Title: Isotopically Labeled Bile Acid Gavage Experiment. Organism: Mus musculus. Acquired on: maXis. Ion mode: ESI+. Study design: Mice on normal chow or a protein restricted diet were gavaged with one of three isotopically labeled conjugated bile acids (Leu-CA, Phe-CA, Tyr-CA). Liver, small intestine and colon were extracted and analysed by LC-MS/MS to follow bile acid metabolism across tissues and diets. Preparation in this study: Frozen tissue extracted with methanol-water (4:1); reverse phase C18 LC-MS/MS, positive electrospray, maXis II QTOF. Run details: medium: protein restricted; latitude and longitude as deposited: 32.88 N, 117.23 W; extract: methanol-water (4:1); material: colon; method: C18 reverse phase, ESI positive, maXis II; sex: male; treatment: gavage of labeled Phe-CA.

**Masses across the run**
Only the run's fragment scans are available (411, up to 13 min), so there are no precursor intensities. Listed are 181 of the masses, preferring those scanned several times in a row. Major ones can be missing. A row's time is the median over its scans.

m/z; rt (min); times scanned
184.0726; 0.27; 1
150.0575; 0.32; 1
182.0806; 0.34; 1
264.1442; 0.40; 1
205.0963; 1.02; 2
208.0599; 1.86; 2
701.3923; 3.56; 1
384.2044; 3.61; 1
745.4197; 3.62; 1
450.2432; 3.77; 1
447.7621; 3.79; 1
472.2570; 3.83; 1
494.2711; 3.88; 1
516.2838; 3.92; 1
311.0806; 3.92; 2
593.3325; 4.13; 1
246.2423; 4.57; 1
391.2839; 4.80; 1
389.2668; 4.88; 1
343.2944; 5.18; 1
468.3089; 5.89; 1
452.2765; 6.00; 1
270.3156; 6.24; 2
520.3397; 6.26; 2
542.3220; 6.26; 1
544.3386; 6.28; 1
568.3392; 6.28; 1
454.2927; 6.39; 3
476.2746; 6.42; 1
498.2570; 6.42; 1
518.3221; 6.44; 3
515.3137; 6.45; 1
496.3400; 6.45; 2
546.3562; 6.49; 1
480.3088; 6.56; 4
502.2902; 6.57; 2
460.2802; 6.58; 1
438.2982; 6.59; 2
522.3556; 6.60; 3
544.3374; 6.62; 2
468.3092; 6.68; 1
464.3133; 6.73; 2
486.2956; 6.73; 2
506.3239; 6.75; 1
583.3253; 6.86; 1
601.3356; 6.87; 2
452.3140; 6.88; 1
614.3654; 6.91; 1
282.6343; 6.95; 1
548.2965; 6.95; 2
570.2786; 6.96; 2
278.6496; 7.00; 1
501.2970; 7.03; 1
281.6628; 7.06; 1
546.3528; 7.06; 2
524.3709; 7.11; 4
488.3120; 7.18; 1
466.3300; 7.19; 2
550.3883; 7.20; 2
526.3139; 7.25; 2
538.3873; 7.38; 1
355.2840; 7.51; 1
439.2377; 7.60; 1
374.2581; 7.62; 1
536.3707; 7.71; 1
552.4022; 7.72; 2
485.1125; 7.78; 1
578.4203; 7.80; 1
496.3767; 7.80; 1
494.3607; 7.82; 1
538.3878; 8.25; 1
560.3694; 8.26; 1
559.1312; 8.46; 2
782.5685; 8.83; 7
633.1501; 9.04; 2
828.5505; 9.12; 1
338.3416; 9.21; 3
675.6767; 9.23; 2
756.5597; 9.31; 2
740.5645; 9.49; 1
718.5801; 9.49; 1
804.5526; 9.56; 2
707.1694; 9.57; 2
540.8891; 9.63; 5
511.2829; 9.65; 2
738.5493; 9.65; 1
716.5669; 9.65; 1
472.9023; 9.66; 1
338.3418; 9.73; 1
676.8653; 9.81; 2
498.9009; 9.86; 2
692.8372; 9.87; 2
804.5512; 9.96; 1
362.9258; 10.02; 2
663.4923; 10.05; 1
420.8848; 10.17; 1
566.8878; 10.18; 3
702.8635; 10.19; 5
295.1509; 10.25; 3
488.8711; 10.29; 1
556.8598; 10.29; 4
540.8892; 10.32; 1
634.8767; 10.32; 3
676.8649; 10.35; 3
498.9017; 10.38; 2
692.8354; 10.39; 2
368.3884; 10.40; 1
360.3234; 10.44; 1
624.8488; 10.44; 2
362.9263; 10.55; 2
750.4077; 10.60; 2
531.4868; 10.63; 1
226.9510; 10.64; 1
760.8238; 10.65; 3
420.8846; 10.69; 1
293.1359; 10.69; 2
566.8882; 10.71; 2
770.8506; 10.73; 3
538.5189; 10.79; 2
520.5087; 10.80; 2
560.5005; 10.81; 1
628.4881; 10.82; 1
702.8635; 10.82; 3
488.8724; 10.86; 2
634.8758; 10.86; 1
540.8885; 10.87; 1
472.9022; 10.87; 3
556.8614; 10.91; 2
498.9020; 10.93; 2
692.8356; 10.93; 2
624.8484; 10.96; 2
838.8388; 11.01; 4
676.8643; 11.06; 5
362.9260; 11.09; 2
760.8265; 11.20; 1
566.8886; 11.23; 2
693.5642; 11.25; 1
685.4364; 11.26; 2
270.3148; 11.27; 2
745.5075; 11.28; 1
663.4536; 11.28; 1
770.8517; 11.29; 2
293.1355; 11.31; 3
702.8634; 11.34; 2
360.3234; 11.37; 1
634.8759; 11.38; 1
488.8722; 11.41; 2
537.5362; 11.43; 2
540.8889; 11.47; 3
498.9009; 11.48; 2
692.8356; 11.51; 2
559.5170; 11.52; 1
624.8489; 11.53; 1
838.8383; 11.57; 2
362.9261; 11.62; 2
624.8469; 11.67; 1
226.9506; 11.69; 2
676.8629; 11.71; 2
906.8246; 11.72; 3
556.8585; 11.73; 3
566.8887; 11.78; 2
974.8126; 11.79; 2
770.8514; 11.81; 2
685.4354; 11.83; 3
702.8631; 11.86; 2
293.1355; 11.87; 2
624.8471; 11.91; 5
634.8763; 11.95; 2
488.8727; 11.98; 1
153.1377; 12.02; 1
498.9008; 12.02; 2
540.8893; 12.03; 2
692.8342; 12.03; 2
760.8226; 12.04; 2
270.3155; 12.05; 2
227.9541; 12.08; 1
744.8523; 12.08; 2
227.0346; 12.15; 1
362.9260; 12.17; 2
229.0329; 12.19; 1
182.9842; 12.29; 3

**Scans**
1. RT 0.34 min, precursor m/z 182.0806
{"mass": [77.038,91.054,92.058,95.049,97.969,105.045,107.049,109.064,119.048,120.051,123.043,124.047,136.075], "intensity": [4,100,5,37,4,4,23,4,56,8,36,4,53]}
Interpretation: Level 2: Tyrosine | C9H11NO3 | [M+H]+ | c1(CC(N)C(=O)O)ccc(O)cc1. Class: Carboxylic acids and derivatives.
Peaks: 136.075 = C8H10NO+ tyrosine immonium | 123.043 = C7H7O2+ (loss of C2H5NO) | 119.048 = C8H7O+ (loss of CH5NO2) | 109.064 = C7H9O+ (loss of C2H3NO2) | 107.049 = C7H7O+ hydroxybenzyl | 95.049 = C6H7O+ (loss of C3H5NO2) | 91.054 = C7H7+ benzyl/tropylium | 77.038 = C6H5+ phenyl

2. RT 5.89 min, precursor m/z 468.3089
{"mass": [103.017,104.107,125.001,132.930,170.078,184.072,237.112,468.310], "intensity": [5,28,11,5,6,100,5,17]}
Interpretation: Fragments are those of a lysophosphatidylcholine. Mass fits LPC 14:0, C22H46NO7P, as [M+H]+.
Peaks: 468.310 = precursor | 237.112 = C13H17O4+ | 184.072 = C5H15NO4P+ | 104.107 = C5H14NO+

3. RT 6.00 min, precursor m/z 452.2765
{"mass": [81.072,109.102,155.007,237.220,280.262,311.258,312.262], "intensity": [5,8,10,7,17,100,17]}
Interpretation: lysophosphatidylethanolamine; LPE 16:1; C21H42NO7P; [M+H]+. The chain is known only by its carbons and double bonds.
Peaks: 311.258 = C19H35O3+ | 280.262 = C18H34NO+ | 237.220 = C16H29O+

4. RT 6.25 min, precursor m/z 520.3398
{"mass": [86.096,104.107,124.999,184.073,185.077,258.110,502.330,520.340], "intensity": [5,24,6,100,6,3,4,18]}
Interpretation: LPC 18:2, C26H50NO7P, [M+H]+; lysophosphatidylcholine by its class-specific fragments.
Peaks: 520.340 = precursor | 184.073 = C5H15NO4P+ | 124.999 = C2H6O4P+ | 104.107 = C5H14NO+ | 86.096 = C5H12N+

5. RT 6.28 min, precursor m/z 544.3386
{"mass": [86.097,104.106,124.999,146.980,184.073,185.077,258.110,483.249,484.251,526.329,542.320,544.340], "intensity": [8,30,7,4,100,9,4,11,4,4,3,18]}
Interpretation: Likely the lipid LPC 20:4 (C28H50NO7P, [M+H]+).
Peaks: 544.340 = precursor | 184.073 = C5H15NO4P+ | 124.999 = C2H6O4P+ | 104.106 = C5H14NO+

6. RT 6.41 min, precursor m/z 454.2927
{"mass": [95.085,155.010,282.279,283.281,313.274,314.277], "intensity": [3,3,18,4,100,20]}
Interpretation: Level 3: LPE 16:0 | C21H44NO7P | [M+H]+.
Peaks: 313.274 = C19H37O3+ | 282.279 = C18H36NO+

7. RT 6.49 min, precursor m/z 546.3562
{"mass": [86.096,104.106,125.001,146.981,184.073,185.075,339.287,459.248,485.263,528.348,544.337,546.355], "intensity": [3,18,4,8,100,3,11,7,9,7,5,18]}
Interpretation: Likely the lipid LPC 20:3 (C28H52NO7P, [M+H]+).
Peaks: 546.355 = precursor | 459.248 = C23H40O7P+ (loss of C5H13N) | 339.287 = C21H39O3+ | 184.073 = C5H15NO4P+ | 104.106 = C5H14NO+

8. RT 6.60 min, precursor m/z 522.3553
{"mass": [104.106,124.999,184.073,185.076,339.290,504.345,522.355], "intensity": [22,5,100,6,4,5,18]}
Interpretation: lysophosphatidylcholine; LPC 18:1; C26H52NO7P; [M+H]+. The chain is known only by its carbons and double bonds.
Peaks: 522.355 = precursor | 504.345 = C26H51NO6P+ (loss of H2O) | 184.073 = C5H15NO4P+ | 124.999 = C2H6O4P+ | 104.106 = C5H14NO+

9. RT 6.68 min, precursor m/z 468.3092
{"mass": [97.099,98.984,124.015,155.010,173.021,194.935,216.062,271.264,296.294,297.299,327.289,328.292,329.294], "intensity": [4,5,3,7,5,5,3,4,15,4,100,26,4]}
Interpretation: Fragments are those of a lysophosphatidylethanolamine. Mass fits LPE 17:0, C22H46NO7P, as [M+H]+.
Peaks: 327.289 = C20H39O3+ | 296.294 = C19H38NO+ | 173.021 = C3H10O6P+ | 155.010 = C3H8O5P+ | 98.984 = H4O4P+

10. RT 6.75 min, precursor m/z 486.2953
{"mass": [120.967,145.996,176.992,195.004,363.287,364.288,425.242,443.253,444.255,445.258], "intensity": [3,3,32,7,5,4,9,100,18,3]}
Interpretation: Lipid LPE O-18:2 (C23H46NO6P, [M+Na]+); chains and positions are not fixed.
Peaks: 443.253 = C21H41NaO6P+ (loss of C2H5N) | 425.242 = C21H39NaO5P+ (loss of C2H7NO) | 176.992 = C3H7NaO5P+

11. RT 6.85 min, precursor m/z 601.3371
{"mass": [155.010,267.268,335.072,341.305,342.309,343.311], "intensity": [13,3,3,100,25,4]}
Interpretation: Likely the lipid LPI 18:0 (C27H53O12P, [M+H]+).
Peaks: 341.305 = C21H41O3+ | 155.010 = C3H8O5P+

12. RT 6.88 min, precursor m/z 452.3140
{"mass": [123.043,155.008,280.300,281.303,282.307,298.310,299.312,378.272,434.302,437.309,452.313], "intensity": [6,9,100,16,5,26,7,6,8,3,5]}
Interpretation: Tentatively the lipid LPE O-17:1 (C22H46NO6P, [M+H]+).
Peaks: 452.313 = precursor | 434.302 = C22H45NO5P+ (loss of H2O) | 298.310 = C19H40NO+ | 280.300 = C19H38N+ | 123.043 = C7H7O2+

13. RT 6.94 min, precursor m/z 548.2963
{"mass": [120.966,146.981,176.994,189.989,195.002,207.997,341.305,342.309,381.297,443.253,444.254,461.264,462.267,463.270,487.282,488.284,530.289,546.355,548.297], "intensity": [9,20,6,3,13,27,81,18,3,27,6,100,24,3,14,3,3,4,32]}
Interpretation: Tentatively the lipid LPS 18:0 (C24H48NO9P, [M+Na]+).
Peaks: 548.297 = precursor | 461.264 = C23H42O7P+ | 341.305 = C21H41O3+ | 207.997 = C3H8NNaO6P+ | 195.002 = C3H9NaO6P+ | 146.981 = C2H5NaO4P+

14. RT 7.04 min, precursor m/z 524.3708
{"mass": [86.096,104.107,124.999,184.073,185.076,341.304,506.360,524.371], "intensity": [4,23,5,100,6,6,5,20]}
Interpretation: Fragments are those of a lysophosphatidylcholine. Mass fits LPC 18:0, C26H54NO7P, as [M+H]+.
Peaks: 524.371 = precursor | 506.360 = C26H53NO6P+ (loss of H2O) | 341.304 = C21H41O3+ | 184.073 = C5H15NO4P+ | 124.999 = C2H6O4P+ | 104.107 = C5H14NO+ | 86.096 = C5H12N+

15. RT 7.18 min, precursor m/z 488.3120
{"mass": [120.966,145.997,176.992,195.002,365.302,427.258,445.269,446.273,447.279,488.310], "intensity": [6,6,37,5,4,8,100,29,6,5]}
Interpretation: Likely the lipid LPE O-18:1 (C23H48NO6P, [M+Na]+).
Peaks: 488.310 = precursor | 445.269 = C21H43NaO6P+ (loss of C2H5N) | 427.258 = C21H41NaO5P+ (loss of C2H7NO) | 365.302 = C21H42NaO3+ | 195.002 = C3H9NaO6P+ | 176.992 = C3H7NaO5P+ | 145.997 = C2H6NNaO3P+

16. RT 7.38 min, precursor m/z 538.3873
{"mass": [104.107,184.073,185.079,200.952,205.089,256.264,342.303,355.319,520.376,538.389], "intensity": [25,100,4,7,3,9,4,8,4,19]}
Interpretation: LPC 19:0, C27H56NO7P, [M+H]+; lysophosphatidylcholine by its class-specific fragments.
Peaks: 538.389 = precursor | 355.319 = C22H43O3+ | 184.073 = C5H15NO4P+ | 104.107 = C5H14NO+

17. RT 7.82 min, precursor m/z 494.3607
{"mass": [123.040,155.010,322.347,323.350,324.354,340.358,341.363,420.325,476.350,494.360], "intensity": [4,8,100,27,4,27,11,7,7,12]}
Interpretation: Lipid LPE O-20:1 (C25H52NO6P, [M+H]+), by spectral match. Double-bond position and branching are not determined. (ether lysophosphatidylethanolamine).
Peaks: 494.360 = precursor | 322.347 = C22H44N+ | 155.010 = C3H8O5P+

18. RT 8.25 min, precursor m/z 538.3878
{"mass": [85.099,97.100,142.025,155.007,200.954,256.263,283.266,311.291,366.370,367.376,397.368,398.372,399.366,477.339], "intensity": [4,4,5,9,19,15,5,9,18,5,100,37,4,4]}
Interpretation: lysophosphatidylethanolamine; LPE 22:0; C27H56NO7P; [M+H]+.
Peaks: 366.370 = C24H48NO+ | 256.263 = C16H34NO+

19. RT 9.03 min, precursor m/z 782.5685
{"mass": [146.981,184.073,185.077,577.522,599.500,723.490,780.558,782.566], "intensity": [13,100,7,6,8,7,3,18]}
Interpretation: C42H82NO8P, [M+Na]+: PC 34:1 or an isomer (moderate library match). Sum composition; the individual chains are not resolved. Compound class: phosphatidylcholine.
Peaks: 782.566 = precursor | 723.490 = C39H73NaO8P+ (loss of C3H9N) | 146.981 = C2H5NaO4P+

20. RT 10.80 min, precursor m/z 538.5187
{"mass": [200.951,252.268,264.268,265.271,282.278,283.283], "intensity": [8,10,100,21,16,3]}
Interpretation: Lipid: Cer 18:1;O2/16:0 (C34H67NO3, [M+H]+). Double-bond positions are not determined.
Peaks: 282.278 = C18H36NO+ | 264.268 = C18H34N+ | 252.268 = C17H34N+

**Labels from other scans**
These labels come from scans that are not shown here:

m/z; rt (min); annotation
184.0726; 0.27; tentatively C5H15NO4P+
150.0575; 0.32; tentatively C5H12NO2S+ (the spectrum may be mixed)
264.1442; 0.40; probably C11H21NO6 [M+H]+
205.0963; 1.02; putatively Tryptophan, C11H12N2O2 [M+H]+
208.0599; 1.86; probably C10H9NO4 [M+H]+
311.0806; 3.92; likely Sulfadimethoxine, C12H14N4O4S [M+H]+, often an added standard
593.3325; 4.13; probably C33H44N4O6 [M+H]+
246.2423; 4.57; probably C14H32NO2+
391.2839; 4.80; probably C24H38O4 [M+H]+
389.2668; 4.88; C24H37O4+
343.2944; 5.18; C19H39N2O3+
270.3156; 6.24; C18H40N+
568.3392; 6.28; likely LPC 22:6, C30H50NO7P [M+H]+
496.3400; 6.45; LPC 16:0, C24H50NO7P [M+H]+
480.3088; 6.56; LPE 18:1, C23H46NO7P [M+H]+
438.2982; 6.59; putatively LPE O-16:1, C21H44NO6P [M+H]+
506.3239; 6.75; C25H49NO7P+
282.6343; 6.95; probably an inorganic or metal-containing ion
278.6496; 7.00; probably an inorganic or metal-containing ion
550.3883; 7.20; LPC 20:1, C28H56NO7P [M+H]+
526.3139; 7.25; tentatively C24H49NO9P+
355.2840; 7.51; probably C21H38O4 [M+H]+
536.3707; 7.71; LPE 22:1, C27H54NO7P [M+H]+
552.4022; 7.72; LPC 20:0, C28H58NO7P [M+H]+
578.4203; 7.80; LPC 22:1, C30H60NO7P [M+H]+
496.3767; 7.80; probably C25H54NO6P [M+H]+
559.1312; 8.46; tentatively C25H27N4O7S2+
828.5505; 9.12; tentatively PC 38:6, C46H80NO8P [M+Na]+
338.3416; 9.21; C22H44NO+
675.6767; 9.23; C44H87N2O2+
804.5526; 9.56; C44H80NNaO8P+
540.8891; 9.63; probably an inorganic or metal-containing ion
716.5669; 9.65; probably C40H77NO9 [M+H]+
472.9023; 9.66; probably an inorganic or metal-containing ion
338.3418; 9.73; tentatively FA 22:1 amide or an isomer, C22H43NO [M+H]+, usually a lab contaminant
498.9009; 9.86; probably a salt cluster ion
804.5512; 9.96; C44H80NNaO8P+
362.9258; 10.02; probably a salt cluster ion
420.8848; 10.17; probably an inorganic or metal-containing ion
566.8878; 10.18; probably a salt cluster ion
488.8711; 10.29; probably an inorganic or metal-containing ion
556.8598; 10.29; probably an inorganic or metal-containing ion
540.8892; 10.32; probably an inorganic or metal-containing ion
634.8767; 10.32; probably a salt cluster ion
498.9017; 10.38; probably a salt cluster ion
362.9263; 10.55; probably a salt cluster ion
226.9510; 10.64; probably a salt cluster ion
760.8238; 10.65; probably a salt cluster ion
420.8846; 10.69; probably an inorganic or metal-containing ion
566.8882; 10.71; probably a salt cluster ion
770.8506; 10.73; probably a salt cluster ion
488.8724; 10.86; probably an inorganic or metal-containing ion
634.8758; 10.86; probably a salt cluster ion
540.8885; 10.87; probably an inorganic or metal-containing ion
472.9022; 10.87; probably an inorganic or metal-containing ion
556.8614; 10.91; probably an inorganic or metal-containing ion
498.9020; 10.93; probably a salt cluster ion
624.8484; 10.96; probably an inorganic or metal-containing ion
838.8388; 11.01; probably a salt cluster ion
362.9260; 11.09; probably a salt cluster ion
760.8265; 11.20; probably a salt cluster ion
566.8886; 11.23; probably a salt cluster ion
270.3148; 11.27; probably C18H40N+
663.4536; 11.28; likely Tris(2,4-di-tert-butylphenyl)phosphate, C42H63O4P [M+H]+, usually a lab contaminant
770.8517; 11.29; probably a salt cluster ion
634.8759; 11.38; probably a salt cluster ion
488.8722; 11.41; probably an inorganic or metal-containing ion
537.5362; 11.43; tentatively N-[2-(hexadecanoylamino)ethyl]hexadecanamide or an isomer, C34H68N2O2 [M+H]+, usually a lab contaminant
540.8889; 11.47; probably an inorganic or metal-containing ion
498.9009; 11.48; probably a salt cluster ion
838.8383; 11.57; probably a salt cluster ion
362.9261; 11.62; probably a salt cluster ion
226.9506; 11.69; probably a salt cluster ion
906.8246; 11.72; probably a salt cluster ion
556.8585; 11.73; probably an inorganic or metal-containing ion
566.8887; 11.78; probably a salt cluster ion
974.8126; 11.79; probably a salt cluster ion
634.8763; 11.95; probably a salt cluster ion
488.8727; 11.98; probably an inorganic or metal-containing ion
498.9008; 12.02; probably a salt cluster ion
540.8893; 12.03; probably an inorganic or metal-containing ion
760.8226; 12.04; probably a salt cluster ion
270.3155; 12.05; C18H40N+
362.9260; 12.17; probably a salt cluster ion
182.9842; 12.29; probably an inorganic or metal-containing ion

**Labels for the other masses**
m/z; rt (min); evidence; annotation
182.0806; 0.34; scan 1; putatively Tyrosine, C9H11NO3 [M+H]+
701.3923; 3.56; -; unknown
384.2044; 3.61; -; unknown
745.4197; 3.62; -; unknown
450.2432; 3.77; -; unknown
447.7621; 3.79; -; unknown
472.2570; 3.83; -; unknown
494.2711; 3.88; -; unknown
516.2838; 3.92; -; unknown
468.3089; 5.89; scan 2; LPC 14:0, C22H46NO7P [M+H]+
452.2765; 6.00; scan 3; LPE 16:1, C21H42NO7P [M+H]+
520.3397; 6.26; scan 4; LPC 18:2, C26H50NO7P [M+H]+
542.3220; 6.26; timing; probably [M+Na]+ of the molecule that gives 520.3397 (LPC 18:2)
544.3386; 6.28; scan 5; likely LPC 20:4, C28H50NO7P [M+H]+
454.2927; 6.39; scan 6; LPE 16:0, C21H44NO7P [M+H]+
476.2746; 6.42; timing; probably [M+Na]+ of the molecule that gives 454.2927 (LPE 16:0)
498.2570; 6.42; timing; probably [M+2Na-H]+ of the molecule that gives 454.2927 (LPE 16:0)
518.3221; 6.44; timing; probably [M+Na]+ of the molecule that gives 496.3400 (LPC 16:0)
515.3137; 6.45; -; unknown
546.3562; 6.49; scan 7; likely LPC 20:3, C28H52NO7P [M+H]+
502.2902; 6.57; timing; probably [M+Na]+ of the molecule that gives 480.3088 (LPE 18:1)
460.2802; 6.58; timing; probably [M+Na]+ of the molecule that gives 438.2982 (putatively LPE O-16:1)
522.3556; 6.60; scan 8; LPC 18:1, C26H52NO7P [M+H]+
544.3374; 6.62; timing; probably [M+Na]+ of the molecule that gives 522.3556 (LPC 18:1)
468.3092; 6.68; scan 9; LPE 17:0, C22H46NO7P [M+H]+
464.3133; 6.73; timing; probably [M+H]+ of the molecule that gives 486.2956 (LPE O-18:2)
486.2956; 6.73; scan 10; LPE O-18:2, C23H46NO6P [M+Na]+
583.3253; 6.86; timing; probably [M+H-H2O]+ of the molecule that gives 601.3356 (likely LPI 18:0)
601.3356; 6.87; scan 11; likely LPI 18:0, C27H53O12P [M+H]+
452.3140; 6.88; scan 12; tentatively LPE O-17:1, C22H46NO6P [M+H]+
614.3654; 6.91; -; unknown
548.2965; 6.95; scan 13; tentatively LPS 18:0, C24H48NO9P [M+Na]+
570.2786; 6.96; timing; probably [M+2Na-H]+ of the molecule that gives 548.2965 (tentatively LPS 18:0)
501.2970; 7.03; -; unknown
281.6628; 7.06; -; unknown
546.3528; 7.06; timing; probably [M+Na]+ of the molecule that gives 524.3709 (LPC 18:0)
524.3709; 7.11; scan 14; LPC 18:0, C26H54NO7P [M+H]+
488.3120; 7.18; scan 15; likely LPE O-18:1, C23H48NO6P [M+Na]+
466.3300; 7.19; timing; probably [M+H]+ of the molecule that gives 488.3120 (likely LPE O-18:1)
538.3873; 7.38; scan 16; LPC 19:0, C27H56NO7P [M+H]+
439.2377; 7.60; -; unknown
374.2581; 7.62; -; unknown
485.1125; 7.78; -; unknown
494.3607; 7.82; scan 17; putatively LPE O-20:1, C25H52NO6P [M+H]+
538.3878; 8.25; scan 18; LPE 22:0, C27H56NO7P [M+H]+
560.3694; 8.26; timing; probably [M+Na]+ of the molecule that gives 538.3878 (LPE 22:0)
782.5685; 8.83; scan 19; tentatively PC 34:1 or an isomer, C42H82NO8P [M+Na]+
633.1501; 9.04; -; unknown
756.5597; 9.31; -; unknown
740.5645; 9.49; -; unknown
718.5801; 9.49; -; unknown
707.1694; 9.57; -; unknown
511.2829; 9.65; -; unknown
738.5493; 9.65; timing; probably [M+Na]+ of the molecule that gives 716.5669 (C40H77NO9)
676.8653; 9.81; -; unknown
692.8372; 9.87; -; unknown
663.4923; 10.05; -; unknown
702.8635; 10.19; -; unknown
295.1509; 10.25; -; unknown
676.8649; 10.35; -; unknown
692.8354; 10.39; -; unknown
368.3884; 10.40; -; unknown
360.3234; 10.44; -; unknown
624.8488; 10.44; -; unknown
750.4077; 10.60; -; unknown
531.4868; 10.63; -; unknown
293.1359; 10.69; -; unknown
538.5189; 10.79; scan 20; Cer 18:1;O2/16:0, C34H67NO3 [M+H]+
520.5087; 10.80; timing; probably [M+H-H2O]+ of the molecule that gives 538.5189 (Cer 18:1;O2/16:0)
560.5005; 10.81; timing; probably [M+Na]+ of the molecule that gives 538.5189 (Cer 18:1;O2/16:0)
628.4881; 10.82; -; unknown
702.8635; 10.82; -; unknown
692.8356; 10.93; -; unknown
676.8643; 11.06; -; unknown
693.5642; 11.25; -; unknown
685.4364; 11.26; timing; probably [M+Na]+ of the molecule that gives 663.4536 (likely Tris(2,4-di-tert-butylphenyl)phosphate), usually a lab contaminant
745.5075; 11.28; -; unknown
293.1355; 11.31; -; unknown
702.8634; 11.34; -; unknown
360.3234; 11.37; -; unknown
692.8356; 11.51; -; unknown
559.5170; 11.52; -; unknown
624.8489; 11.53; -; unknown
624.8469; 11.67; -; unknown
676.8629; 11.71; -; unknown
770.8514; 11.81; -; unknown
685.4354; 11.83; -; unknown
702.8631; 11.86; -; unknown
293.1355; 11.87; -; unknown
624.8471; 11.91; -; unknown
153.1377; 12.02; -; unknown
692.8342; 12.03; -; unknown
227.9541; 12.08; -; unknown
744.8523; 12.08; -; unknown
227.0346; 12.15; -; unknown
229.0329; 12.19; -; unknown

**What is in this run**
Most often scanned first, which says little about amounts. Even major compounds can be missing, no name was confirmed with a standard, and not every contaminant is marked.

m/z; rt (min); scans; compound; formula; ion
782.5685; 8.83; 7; tentatively PC 34:1 or an isomer; C42H82NO8P; [M+Na]+
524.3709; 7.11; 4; LPC 18:0; C26H54NO7P; [M+H]+
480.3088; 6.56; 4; LPE 18:1; C23H46NO7P; [M+H]+
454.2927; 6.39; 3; LPE 16:0; C21H44NO7P; [M+H]+
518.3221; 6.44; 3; LPC 16:0; C24H50NO7P; probably [M+Na]+
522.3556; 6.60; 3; LPC 18:1; C26H52NO7P; [M+H]+
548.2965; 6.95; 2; tentatively LPS 18:0; C24H48NO9P; [M+Na]+
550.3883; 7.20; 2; LPC 20:1; C28H56NO7P; [M+H]+
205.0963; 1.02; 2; putatively Tryptophan; C11H12N2O2; [M+H]+
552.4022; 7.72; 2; LPC 20:0; C28H58NO7P; [M+H]+
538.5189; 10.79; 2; Cer 18:1;O2/16:0; C34H67NO3; [M+H]+
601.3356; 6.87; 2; likely LPI 18:0; C27H53O12P; [M+H]+
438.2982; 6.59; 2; putatively LPE O-16:1; C21H44NO6P; [M+H]+
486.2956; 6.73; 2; LPE O-18:2; C23H46NO6P; [M+Na]+
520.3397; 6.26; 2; LPC 18:2; C26H50NO7P; [M+H]+
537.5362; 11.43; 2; tentatively N-[2-(hexadecanoylamino)ethyl]hexadecanamide or an isomer, usually a lab contaminant; C34H68N2O2; [M+H]+
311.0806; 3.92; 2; likely Sulfadimethoxine, often an added standard; C12H14N4O4S; [M+H]+
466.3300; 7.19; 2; likely LPE O-18:1; C23H48NO6P; probably [M+H]+
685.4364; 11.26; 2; likely Tris(2,4-di-tert-butylphenyl)phosphate, usually a lab contaminant; C42H63O4P; probably [M+Na]+
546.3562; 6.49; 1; likely LPC 20:3; C28H52NO7P; [M+H]+
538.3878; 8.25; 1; LPE 22:0; C27H56NO7P; [M+H]+
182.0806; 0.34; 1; putatively Tyrosine; C9H11NO3; [M+H]+
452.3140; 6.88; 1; tentatively LPE O-17:1; C22H46NO6P; [M+H]+
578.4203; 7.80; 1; LPC 22:1; C30H60NO7P; [M+H]+
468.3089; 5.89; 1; LPC 14:0; C22H46NO7P; [M+H]+
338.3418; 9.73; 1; tentatively FA 22:1 amide or an isomer, usually a lab contaminant; C22H43NO; [M+H]+
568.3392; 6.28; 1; likely LPC 22:6; C30H50NO7P; [M+H]+
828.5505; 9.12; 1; tentatively PC 38:6; C46H80NO8P; [M+Na]+
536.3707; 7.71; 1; LPE 22:1; C27H54NO7P; [M+H]+
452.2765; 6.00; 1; LPE 16:1; C21H42NO7P; [M+H]+
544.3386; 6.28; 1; likely LPC 20:4; C28H50NO7P; [M+H]+
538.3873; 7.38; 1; LPC 19:0; C27H56NO7P; [M+H]+
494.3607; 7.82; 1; putatively LPE O-20:1; C25H52NO6P; [M+H]+
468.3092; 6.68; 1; LPE 17:0; C22H46NO7P; [M+H]+